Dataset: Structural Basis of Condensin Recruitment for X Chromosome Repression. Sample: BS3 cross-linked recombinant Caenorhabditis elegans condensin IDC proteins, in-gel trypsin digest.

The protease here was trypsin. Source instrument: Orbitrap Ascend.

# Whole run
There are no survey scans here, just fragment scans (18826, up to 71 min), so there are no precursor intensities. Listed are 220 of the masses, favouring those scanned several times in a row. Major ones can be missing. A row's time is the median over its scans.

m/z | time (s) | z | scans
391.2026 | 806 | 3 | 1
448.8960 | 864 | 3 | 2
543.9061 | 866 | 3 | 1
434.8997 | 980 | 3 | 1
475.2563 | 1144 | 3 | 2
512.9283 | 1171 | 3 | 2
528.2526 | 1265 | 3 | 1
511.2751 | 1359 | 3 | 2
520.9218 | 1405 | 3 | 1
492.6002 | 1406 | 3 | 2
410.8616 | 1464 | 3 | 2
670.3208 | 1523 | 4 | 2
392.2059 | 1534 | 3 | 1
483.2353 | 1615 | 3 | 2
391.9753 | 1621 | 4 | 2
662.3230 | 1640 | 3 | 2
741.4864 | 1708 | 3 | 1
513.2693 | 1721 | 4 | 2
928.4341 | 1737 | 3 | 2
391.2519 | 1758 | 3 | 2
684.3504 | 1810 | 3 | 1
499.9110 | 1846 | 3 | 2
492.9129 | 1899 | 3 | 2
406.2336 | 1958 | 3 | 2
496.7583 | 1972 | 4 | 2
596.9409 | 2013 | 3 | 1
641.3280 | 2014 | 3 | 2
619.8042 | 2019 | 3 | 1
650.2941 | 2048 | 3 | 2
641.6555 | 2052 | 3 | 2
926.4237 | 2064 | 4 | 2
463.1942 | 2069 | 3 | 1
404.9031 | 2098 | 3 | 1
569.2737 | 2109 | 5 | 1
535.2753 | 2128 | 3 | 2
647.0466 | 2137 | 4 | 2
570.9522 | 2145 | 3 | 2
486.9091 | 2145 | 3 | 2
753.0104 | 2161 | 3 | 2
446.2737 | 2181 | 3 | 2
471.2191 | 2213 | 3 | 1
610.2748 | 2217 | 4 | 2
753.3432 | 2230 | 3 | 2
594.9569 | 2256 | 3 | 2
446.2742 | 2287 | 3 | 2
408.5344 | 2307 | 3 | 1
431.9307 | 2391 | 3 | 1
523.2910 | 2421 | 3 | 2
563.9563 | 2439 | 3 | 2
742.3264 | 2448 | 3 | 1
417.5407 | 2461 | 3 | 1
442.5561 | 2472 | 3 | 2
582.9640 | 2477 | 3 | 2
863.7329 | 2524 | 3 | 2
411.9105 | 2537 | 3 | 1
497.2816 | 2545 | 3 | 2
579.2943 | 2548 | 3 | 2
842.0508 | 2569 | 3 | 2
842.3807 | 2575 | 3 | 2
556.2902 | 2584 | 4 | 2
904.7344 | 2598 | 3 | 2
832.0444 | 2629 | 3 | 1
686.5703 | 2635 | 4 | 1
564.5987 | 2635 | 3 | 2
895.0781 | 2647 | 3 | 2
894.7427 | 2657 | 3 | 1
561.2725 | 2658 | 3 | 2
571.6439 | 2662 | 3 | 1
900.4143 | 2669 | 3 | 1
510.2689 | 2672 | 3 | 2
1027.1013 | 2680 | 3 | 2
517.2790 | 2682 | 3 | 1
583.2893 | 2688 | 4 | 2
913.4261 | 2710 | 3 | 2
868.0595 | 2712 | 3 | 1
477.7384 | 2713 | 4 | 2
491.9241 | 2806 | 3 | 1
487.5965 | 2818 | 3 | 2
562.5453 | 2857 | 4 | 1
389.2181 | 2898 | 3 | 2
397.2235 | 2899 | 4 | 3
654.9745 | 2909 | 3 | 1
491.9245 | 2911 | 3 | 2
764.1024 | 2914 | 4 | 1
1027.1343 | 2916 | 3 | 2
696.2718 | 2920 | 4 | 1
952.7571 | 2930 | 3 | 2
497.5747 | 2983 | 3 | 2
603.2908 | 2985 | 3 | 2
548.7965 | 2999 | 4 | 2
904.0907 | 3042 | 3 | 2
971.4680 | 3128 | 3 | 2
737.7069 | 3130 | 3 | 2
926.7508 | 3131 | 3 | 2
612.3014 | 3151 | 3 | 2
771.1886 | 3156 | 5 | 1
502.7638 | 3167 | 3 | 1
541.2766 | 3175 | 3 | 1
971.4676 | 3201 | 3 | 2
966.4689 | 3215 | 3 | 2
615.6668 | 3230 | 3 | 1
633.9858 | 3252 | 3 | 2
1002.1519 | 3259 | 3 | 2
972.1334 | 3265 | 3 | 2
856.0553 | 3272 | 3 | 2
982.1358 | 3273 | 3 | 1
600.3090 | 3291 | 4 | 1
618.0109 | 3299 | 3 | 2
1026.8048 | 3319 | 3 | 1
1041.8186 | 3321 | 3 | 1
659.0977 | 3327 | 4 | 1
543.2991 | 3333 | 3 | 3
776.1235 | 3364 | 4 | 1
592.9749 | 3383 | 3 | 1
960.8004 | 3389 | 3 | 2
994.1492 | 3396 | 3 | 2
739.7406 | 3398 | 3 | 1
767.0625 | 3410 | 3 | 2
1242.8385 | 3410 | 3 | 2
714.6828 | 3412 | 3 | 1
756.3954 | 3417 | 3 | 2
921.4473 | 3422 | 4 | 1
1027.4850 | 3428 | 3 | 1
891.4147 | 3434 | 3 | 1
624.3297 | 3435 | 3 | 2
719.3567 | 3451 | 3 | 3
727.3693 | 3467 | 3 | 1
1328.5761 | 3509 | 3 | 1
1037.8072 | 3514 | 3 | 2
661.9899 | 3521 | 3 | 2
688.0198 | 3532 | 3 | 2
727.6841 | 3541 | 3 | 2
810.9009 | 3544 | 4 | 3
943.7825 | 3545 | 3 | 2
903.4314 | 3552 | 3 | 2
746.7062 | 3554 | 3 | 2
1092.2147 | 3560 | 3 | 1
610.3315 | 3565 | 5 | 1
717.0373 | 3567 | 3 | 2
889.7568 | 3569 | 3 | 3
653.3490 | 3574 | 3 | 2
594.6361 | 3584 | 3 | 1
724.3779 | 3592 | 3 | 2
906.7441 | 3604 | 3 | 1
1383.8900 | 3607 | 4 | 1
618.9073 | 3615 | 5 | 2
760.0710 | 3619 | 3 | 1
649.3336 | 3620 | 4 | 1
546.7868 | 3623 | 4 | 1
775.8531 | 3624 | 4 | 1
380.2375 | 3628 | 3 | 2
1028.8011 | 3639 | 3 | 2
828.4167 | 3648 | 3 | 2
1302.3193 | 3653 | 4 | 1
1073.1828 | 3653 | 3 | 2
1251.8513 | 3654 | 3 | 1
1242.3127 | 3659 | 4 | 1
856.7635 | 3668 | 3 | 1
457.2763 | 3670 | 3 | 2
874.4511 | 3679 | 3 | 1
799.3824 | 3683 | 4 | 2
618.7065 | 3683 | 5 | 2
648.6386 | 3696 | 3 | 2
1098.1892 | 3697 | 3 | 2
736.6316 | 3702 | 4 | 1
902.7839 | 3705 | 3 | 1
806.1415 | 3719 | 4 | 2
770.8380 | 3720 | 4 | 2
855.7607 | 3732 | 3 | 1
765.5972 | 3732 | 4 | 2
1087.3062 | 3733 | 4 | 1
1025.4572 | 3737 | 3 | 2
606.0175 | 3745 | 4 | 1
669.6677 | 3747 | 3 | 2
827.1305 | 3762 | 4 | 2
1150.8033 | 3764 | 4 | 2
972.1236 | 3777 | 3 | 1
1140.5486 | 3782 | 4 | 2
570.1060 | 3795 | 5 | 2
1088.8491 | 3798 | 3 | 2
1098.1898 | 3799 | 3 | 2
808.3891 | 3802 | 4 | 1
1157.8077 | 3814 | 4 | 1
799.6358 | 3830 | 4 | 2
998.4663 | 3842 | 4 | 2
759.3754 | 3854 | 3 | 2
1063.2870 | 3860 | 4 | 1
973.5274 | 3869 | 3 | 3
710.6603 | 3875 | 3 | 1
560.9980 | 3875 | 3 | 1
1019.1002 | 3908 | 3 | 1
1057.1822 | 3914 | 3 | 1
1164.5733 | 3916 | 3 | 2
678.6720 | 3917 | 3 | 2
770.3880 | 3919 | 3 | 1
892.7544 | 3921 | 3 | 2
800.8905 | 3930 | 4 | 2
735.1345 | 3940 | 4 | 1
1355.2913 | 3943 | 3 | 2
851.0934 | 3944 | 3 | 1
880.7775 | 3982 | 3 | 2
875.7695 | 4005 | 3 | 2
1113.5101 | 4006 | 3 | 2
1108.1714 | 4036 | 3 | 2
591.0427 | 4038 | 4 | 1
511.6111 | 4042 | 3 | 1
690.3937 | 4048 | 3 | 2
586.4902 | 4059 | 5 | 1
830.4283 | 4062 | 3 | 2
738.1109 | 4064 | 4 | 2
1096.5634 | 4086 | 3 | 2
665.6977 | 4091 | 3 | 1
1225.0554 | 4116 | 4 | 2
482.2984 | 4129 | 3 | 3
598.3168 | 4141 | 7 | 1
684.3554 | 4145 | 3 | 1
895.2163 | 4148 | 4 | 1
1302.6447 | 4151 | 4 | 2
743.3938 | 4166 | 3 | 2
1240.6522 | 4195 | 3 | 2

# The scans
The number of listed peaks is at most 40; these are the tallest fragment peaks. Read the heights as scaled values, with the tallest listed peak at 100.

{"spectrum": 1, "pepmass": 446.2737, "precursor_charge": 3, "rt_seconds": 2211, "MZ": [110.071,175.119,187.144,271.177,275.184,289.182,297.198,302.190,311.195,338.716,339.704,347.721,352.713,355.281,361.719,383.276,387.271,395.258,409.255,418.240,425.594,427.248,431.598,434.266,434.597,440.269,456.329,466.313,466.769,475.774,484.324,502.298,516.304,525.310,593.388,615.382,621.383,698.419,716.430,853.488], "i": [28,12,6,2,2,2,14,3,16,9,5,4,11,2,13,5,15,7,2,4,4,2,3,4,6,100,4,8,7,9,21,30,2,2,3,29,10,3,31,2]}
Peak annotations: 175.12 = y1 +R | 387.27 = y3 +VI | 502.30 = y4 +D | 615.38 = y5 +L | 716.43 = y6 +T | 853.49 = y7 +H | 427.25 = y7^2 | 383.28 = b3 +RLI | 484.32 = b4 +T | 621.38 = b5 +H | 311.20 = b5^2 | 361.72 = b6^2 +T | 475.77 = b8^2 +LD | 525.31 = b9^2 +V | 271.18 = y2-NH3 | 698.42 = y6-H2O | 418.24 = y7-H2O^2 | 466.31 = b4-H2O | 302.19 = b5-H2O^2 | 352.71 = b6-H2O^2 | 409.26 = b7-H2O^2 | 466.77 = b8-H2O^2 | 516.30 = b9-H2O^2 | 355.28 = a3 | 456.33 = a4 | 593.39 = a5 | 440.27 = prec-H2O^3 | 110.07 = immonium H
Match: RLITHTLDVIR
Confidence: 0.99
Protein: Condensin complex subunit capg-1 (capg-1, G5EFJ4)

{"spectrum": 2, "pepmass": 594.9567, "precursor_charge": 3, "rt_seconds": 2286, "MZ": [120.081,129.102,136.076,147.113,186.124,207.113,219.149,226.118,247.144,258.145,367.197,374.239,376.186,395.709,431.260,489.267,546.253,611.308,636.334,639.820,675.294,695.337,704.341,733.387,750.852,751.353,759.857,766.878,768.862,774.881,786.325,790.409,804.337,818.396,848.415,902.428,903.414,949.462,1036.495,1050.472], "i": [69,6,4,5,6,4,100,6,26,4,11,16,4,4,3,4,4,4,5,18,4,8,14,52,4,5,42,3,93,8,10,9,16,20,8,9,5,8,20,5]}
Peak annotations: 147.11 = y1 +K | 374.24 = y4 +GGI | 489.27 = y5 +D | 636.33 = y6 +F | 733.39 = y7 +P | 367.20 = y7^2 | 848.42 = y8 +D | 949.46 = y9 +T | 1036.50 = y10 +S | 611.31 = y11^2 +K[Carbamidomethyl] | 639.82 = y12^2 +G | 704.34 = y13^2 +E | 768.86 = y14^2 +E | 818.40 = y15^2 +V | 247.14 = b2 +FV | 376.19 = b3 +E | 1050.47 = b9 | 129.10 = y1-H2O | 695.34 = y13-H2O^2 | 759.86 = y14-H2O^2 | 219.15 = a2 | 120.08 = immonium F
Match: FVEEGK[Carbamidomethyl]STDPFDGGIK
Confidence: 0.85
Protein: Chromosome condensation protein dpy-27 (dpy-27, P48996)

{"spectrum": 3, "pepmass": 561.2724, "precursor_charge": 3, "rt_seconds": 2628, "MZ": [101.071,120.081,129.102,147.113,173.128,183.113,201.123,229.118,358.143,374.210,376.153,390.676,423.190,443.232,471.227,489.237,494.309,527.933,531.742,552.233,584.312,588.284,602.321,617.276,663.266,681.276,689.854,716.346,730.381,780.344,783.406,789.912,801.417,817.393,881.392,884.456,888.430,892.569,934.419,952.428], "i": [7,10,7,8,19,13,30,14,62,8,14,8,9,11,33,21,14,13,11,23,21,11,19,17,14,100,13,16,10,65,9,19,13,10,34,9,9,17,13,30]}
Peak annotations: 147.11 = y1 +K | 423.19 = y3 +M[Oxidation]E | 552.23 = y4 +E | 681.28 = y5 +E | 780.34 = y6 +V | 390.68 = y6^2 | 881.39 = y7 +T | 952.43 = y8 +A | 229.12 = b2 +EV | 376.15 = b3 +M[Oxidation] | 489.24 = b4 +L | 602.32 = b5 +L | 730.38 = b6 +Q | 801.42 = b7 +A | 129.10 = y1-H2O | 617.28 = y5-CH4SO | 663.27 = y5-H2O | 716.35 = y6-CH4SO | 817.39 = y7-CH4SO | 888.43 = y8-CH4SO | 934.42 = y8-H2O | 531.74 = y9-H2O^2 | 588.28 = y10-H2O^2 | 358.14 = b3-H2O | 471.23 = b4-H2O | 584.31 = b5-H2O | 783.41 = b7-H2O | 884.46 = b8-H2O | 201.12 = a2 | 374.21 = internal-M[Oxidation]LL | 101.07 = immonium Q
Match: EVM[Oxidation]LLQATVEEM[Oxidation]EK
Confidence: 0.99
Protein: Mitotic chromosome and X-chromosome-associated protein mix-1 (mix-1, Q09591)

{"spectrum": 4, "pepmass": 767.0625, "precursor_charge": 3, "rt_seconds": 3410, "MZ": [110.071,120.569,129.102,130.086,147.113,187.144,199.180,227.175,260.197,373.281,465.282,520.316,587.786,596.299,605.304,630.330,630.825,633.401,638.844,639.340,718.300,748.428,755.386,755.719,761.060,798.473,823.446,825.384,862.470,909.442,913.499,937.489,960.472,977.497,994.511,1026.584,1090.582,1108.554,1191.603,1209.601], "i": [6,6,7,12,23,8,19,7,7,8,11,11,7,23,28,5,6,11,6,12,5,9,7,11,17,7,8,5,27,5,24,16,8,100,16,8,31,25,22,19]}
Peak annotations: 147.11 = y1 +K | 260.20 = y2 +I | 373.28 = y3 +L | 187.14 = y3^2 | 520.32 = y4 +M[Oxidation] | 633.40 = y5 +I | 748.43 = y6 +D | 862.47 = y7 +N | 977.50 = y8 +D | 1090.58 = y9 +L | 227.18 = b2 +II | 465.28 = b4 +TH | 823.45 = b7 +PNF | 937.49 = b8 +N | 994.51 = b9 +G | 1108.55 = b10 +N | 1209.60 = b11 +T | 605.30 = b11^2 | 129.10 = y1-H2O | 130.09 = y1-NH3 | 798.47 = y7-CH4SO | 913.50 = y8-CH4SO | 960.47 = y8-NH3 | 1026.58 = y9-CH4SO | 909.44 = y16-NH3^2 | 596.30 = b11-H2O^2 | 825.38 = b15-NH3^2 | 199.18 = a2 | 761.06 = prec-H2O^3 | 110.07 = immonium H
Match: IITHPNFNGNTLDNDIM[Oxidation]LIK
Confidence: 0.99
Protein: Trypsin (P00761, Sus scrofa), a common contaminant

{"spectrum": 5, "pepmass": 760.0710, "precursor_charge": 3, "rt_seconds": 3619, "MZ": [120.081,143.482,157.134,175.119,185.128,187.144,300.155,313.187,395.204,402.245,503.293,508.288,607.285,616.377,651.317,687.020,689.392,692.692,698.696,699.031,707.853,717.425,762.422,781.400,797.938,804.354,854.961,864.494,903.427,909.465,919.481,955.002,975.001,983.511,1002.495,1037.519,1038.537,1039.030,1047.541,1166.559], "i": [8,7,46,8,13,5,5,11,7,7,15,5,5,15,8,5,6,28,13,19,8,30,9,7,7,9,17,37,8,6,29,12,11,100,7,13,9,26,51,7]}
Peak annotations: 175.12 = y1 +R | 402.25 = y4 +AGV | 503.29 = y5 +T | 616.38 = y6 +L | 717.43 = y7 +T | 864.49 = y8 +F | 762.42 = y13^2 | 797.94 = y14^2 +A | 854.96 = y15^2 +N | 919.48 = y16^2 +E | 955.00 = y17^2 +A | 983.51 = y18^2 +G | 1047.54 = y19^2 +Q | 698.70 = y19^3 | 185.13 = b2 +AI | 313.19 = b3 +Q | 651.32 = b12^2 | 707.85 = b13^2 +L | 975.00 = y18-NH3^2 | 1038.54 = y19-H2O^2 | 1039.03 = y19-NH3^2 | 157.13 = a2 | 120.08 = immonium F | 699.03 = y19^3 iso1
Match: AIQGAENAFRQN[Deamidated]LFTLTAGVR
Confidence: 0.50
Other candidates: AIQGAENAFRQ[Deamidated]NLFTLTAGVR 0.45
Same sequence; the site is what is uncertain.
Protein: Condensin complex subunit 1 (dpy-28, Q9U2M1)

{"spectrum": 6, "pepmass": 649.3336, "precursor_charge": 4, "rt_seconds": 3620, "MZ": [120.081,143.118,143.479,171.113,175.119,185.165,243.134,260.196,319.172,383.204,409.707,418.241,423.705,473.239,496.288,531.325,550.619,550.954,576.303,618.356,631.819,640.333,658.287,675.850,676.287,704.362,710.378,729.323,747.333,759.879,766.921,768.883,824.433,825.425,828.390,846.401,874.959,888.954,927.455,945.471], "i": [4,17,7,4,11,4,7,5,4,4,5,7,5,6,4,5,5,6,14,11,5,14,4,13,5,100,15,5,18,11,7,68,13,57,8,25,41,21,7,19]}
Peak annotations: 175.12 = y1 +R | 383.20 = y6^2 | 496.29 = y8^2 +II | 576.30 = y9^2 +C[Carbamidomethyl] | 640.33 = y10^2 +Q | 675.85 = y11^2 +A | 704.36 = y12^2 +G | 768.88 = y13^2 +E | 825.43 = y14^2 +L | 550.62 = y14^3 | 874.96 = y15^2 +V | 747.33 = b7 | 846.40 = b8 +V | 945.47 = b9 +V | 631.82 = y10-NH3^2 | 759.88 = y13-H2O^2 | 658.29 = b6-H2O | 729.32 = b7-H2O | 828.39 = b8-H2O | 927.46 = b9-H2O | 143.12 = internal-AV-CO | 171.11 = internal-AV | 243.13 = internal-LE | 550.95 = y14^3 iso1
Match: ASIQEM[Oxidation]AVVLEGAQC[Carbamidomethyl]IIGYRVDR
Confidence: 0.99
Protein: Condensin complex subunit dpy-26 (dpy-26, G5EGE9)

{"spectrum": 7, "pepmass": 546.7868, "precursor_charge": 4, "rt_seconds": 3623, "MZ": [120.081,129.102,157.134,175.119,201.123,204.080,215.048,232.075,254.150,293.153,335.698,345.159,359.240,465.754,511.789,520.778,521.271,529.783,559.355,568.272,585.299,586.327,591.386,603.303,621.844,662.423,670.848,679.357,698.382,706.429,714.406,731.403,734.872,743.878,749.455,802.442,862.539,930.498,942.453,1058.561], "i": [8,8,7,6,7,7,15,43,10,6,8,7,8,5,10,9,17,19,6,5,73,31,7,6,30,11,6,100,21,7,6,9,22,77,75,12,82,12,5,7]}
Peak annotations: 175.12 = y1 +R | 359.24 = y3 +LA | 731.40 = y6 +KED | 802.44 = y7 +A | 930.50 = y8 +Q | 465.75 = y8^2 | 1058.56 = y9 +Q | 529.78 = y9^2 | 586.33 = y10^2 +L | 621.84 = y11^2 +A | 679.36 = y12^2 +D | 743.88 = y13^2 +E | 585.30 = b5 | 293.15 = b5^2 | 698.38 = b6 +L | 942.45 = b8 +ED | 520.78 = y9-H2O^2 | 521.27 = y9-NH3^2 | 670.85 = y12-NH3^2 | 734.87 = y13-H2O^2 | 568.27 = b5-NH3
Match: NKLNDLEDALQQAKEDLAR
Confidence: 0.99
Protein: Keratin, type II cytoskeletal 1 (KRT1, P04264, Homo sapiens) (or a close relative), a common contaminant

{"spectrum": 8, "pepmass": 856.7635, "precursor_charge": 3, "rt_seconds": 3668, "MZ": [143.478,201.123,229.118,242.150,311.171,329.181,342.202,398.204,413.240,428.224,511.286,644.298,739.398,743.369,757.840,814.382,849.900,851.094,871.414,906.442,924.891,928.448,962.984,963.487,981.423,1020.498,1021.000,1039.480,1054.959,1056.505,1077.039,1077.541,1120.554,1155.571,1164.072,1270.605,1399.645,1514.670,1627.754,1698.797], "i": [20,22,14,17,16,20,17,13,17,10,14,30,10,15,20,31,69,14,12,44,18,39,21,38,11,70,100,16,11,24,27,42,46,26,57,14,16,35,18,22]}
Peak annotations: 428.22 = y3 +SH[Carbamidomethyl]K | 644.30 = y5 +SE | 743.37 = y6 +V | 928.45 = y8 +GQ | 1056.51 = y9 +Q | 1155.57 = y10 +V | 1270.61 = y11 +D | 1399.65 = y12 +E | 1514.67 = y13 +D | 757.84 = y13^2 | 1627.75 = y14 +L | 814.38 = y14^2 | 1698.80 = y15 +A | 849.90 = y15^2 | 906.44 = y16^2 +L | 962.98 = y17^2 +L | 1020.50 = y18^2 +D | 1077.04 = y19^2 +I | 1120.55 = y20^2 +S | 1164.07 = y21^2 +S | 242.15 = b3 +AGL | 329.18 = b4 +S | 1039.48 = y9-NH3 | 311.17 = b4-H2O | 398.20 = b5-H2O | 511.29 = b6-H2O | 739.40 = b8-H2O | 851.09 = prec-NH3^3 | 201.12 = internal-LS | 229.12 = internal-ID | 342.20 = internal-IDL | 413.24 = internal-DLLA | 963.49 = y17^2 iso1 | 1021.00 = y18^2 iso1 | 1077.54 = y19^2 iso1
Match: AGLSSIDLLALDEDVQGQVSESH[Carbamidomethyl]K
Confidence: 0.65
Other candidates: AGLSSIDLLALDEDVQGQVSESHK[Carbamidomethyl] 0.05
Same sequence; the site is what is uncertain.
Protein: Zinc finger protein sdc-3 (sdc-3, P34706), if the peptide is right

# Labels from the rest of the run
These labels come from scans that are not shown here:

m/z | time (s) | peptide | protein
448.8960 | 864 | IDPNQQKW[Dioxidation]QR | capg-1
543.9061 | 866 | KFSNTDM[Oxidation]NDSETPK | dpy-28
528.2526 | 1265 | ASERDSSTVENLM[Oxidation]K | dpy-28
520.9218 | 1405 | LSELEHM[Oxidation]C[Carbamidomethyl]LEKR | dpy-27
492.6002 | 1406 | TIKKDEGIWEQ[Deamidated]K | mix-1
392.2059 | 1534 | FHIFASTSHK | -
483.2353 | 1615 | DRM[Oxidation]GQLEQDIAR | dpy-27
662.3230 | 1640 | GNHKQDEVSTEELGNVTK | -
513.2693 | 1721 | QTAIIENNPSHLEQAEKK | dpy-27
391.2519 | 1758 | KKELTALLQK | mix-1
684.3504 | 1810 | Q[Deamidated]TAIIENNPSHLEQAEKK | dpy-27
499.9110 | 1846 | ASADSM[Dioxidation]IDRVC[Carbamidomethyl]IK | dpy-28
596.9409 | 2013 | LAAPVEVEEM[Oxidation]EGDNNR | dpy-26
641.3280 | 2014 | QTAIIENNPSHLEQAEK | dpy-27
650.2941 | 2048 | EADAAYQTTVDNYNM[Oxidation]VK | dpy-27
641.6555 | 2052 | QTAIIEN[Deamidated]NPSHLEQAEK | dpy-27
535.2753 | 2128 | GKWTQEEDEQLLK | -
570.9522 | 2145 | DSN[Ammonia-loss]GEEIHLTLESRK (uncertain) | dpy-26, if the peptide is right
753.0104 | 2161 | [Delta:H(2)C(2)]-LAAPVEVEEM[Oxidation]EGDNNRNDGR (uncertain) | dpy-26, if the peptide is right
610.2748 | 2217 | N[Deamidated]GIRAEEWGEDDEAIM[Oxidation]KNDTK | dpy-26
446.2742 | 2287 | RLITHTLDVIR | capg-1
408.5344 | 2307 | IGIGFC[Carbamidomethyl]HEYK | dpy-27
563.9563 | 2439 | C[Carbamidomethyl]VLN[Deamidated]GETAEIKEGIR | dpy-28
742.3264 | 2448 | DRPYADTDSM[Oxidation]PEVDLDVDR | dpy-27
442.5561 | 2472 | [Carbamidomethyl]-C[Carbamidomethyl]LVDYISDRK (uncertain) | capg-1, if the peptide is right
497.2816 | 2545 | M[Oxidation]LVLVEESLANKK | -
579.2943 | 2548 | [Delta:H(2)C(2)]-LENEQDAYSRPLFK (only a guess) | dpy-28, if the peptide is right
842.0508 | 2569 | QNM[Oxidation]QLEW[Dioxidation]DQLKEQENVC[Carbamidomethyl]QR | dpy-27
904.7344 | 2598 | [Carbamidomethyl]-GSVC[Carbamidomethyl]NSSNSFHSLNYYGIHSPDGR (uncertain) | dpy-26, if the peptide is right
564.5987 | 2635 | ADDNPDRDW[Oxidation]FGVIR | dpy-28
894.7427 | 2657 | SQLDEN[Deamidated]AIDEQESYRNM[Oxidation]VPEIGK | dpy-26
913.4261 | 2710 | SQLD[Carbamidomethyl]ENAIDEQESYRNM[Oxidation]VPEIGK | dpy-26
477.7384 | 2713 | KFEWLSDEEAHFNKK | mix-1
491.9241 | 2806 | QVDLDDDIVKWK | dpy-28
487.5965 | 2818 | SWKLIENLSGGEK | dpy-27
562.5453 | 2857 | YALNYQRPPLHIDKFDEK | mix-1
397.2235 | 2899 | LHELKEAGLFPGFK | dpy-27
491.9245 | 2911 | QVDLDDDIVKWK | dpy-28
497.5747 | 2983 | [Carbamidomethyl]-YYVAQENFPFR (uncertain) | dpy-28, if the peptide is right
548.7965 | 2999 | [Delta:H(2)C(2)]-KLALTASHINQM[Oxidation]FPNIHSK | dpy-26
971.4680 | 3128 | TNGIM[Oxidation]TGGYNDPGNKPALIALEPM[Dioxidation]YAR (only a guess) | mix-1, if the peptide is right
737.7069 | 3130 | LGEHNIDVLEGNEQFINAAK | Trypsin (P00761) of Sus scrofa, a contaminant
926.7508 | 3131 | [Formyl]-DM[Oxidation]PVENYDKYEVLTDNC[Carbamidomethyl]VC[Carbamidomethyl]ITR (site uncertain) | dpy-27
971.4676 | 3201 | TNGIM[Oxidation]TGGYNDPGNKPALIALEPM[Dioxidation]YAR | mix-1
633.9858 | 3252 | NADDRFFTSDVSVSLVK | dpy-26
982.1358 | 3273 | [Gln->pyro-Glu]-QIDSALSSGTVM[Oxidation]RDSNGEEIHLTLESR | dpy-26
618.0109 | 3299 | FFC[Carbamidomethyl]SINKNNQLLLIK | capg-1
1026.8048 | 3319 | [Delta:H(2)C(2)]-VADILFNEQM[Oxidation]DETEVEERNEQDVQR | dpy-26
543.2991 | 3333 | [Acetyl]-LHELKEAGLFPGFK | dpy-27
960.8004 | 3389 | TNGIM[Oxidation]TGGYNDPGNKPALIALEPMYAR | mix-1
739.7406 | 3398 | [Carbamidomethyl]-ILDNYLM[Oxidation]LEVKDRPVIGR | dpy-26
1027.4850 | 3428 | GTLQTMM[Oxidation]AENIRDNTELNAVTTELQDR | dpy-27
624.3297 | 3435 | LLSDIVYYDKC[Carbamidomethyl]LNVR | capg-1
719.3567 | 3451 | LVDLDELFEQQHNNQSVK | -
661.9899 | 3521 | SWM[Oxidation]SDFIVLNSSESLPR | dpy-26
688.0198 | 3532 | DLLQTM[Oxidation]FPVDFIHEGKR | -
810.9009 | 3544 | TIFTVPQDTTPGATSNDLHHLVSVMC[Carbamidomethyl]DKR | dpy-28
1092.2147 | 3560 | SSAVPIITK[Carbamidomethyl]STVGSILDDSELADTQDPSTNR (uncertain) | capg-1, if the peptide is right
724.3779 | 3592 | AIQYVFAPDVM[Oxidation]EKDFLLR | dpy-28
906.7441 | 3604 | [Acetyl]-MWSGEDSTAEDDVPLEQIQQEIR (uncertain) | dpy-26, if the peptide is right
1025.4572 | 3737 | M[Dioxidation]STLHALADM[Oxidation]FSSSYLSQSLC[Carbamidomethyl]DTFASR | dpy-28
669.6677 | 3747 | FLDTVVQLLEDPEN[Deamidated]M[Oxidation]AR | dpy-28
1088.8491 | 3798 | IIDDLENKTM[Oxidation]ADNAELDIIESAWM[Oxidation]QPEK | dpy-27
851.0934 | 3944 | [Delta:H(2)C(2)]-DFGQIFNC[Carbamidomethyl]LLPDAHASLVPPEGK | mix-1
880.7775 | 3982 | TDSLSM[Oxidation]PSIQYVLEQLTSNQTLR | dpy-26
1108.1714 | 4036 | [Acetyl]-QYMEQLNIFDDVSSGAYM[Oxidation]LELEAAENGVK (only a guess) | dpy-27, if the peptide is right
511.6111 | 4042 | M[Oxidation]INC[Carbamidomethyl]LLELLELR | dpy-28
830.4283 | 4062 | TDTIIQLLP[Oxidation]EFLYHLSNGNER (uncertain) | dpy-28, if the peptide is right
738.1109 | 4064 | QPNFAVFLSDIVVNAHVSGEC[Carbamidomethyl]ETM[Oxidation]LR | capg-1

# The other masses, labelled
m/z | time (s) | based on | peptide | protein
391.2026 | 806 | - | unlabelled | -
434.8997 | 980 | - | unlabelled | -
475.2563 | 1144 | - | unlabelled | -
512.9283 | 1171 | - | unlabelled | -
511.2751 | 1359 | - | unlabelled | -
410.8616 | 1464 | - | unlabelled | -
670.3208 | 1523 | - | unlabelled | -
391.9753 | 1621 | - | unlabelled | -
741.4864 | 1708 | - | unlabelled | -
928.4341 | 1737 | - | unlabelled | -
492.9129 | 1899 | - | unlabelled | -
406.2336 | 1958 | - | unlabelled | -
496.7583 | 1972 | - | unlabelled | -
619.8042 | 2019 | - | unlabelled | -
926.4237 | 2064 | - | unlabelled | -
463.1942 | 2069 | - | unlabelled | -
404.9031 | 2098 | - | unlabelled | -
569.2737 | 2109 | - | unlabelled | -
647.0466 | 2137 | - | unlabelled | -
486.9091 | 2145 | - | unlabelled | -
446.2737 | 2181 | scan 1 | RLITHTLDVIR | capg-1
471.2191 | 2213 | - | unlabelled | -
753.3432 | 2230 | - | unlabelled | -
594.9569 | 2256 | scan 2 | FVEEGK[Carbamidomethyl]STDPFDGGIK | dpy-27
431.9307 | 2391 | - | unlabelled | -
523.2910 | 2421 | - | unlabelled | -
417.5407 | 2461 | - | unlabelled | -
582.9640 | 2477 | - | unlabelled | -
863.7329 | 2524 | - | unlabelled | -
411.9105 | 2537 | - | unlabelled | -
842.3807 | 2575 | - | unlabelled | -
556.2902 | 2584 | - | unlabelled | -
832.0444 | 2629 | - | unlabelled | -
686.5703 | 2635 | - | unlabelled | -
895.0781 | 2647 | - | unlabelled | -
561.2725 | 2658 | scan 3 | EVM[Oxidation]LLQATVEEM[Oxidation]EK | mix-1
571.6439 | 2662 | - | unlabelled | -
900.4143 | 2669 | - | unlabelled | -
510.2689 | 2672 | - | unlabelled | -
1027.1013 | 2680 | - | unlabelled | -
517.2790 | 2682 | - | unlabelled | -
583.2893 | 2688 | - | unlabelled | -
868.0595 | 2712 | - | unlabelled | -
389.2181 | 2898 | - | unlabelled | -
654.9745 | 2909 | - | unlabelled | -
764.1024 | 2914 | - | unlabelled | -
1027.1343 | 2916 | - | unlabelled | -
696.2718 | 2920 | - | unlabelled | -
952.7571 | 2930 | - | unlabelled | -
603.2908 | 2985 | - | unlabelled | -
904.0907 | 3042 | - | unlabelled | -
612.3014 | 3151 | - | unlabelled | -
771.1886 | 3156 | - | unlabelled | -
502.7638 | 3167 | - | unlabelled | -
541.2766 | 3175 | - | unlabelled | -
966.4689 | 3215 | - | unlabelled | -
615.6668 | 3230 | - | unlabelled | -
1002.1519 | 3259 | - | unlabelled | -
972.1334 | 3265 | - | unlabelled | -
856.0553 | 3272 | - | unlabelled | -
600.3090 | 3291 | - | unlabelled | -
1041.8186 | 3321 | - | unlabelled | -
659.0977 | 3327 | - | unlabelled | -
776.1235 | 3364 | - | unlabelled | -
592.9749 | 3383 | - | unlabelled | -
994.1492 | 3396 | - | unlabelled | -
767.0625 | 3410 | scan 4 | IITHPNFNGNTLDNDIM[Oxidation]LIK | Trypsin (P00761) of Sus scrofa, a contaminant
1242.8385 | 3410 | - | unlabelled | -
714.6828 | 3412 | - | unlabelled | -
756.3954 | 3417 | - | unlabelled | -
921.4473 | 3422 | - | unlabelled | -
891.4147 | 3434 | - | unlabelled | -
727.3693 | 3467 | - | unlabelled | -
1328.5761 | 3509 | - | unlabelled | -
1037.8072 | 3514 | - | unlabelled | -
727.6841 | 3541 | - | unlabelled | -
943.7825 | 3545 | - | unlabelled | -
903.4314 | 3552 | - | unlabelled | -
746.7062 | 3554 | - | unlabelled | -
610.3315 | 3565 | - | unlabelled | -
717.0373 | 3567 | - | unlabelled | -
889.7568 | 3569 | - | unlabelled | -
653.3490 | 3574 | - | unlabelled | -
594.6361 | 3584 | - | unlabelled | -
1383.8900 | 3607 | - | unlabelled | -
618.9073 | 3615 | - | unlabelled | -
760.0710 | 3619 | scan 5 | AIQGAENAFRQN[Deamidated]LFTLTAGVR (site uncertain) | dpy-28
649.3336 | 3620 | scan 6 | ASIQEM[Oxidation]AVVLEGAQC[Carbamidomethyl]IIGYRVDR | dpy-26
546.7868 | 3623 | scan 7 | NKLNDLEDALQQAKEDLAR | KRT1 of Homo sapiens (or a close relative), a contaminant
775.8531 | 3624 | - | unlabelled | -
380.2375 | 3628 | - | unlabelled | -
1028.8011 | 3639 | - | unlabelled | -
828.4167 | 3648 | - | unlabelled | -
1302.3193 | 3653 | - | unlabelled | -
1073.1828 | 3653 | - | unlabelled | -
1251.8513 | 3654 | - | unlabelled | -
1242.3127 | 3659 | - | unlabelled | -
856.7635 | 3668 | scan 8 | AGLSSIDLLALDEDVQGQVSESH[Carbamidomethyl]K (uncertain) | sdc-3, if the peptide is right
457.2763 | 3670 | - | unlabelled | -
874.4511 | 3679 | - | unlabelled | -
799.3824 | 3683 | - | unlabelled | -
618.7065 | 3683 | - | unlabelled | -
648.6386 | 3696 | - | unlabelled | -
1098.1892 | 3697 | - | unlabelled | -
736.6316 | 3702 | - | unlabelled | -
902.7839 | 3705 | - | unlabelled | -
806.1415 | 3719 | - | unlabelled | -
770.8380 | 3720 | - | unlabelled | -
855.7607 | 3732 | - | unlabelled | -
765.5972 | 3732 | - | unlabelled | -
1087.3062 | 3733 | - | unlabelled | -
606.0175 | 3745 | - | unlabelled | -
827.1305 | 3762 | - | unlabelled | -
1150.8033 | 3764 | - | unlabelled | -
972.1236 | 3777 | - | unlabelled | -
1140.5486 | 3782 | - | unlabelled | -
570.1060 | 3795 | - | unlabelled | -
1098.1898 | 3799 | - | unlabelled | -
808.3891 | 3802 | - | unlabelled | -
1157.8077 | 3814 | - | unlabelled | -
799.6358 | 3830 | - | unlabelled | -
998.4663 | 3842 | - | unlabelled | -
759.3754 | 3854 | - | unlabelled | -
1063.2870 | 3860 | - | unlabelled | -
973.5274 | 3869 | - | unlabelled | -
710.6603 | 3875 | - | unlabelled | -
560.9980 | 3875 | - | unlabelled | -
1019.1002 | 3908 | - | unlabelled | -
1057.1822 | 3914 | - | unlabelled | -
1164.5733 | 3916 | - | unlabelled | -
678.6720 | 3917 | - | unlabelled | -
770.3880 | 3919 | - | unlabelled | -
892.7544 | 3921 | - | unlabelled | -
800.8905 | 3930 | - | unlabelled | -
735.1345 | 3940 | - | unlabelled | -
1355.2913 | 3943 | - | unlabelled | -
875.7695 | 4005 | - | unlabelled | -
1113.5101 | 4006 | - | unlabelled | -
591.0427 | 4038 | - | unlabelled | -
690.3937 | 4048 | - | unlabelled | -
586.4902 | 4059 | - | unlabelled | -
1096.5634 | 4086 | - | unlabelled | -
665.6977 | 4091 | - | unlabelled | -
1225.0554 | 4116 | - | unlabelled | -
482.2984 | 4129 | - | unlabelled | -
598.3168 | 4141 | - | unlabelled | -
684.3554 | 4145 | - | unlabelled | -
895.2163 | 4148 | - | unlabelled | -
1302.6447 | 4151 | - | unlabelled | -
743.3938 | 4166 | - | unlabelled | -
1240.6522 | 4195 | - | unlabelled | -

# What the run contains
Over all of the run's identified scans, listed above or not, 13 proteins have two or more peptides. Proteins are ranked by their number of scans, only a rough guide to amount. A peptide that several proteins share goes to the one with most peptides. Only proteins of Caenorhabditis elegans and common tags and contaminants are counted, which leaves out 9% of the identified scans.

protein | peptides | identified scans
Condensin complex subunit dpy-26 (dpy-26, G5EGE9) | 180 | 1012
Condensin complex subunit 1 (dpy-28, Q9U2M1) | 183 | 857
Chromosome condensation protein dpy-27 (dpy-27, P48996) | 166 | 846
Mitotic chromosome and X-chromosome-associated protein mix-1 (mix-1, Q09591) | 166 | 754
Condensin complex subunit capg-1 (capg-1, G5EFJ4) | 123 | 514
Zinc finger protein sdc-3 (sdc-3, P34706) | 42 | 138
Keratin, type II cytoskeletal 1 (KRT1, P04264, Homo sapiens), a common contaminant | 16 | 19
Trypsin (P00761, Sus scrofa), a common contaminant | 2 | 19
Keratin, type I cytoskeletal 10 (KRT10, P13645, Homo sapiens), a common contaminant | 8 | 9
Keratin, type I cytoskeletal 9 (KRT9, P35527, Homo sapiens), a common contaminant | 7 | 7
Keratin, type II cytoskeletal 2 epidermal (KRT2, P35908, Homo sapiens), a common contaminant | 7 | 7
Actin-1 (act-1, P0DM41) (or a close relative) | 2 | 2
Ubiquitin-ribosomal protein eL40 fusion protein (ubq-2, P49632) (or a close relative) | 2 | 2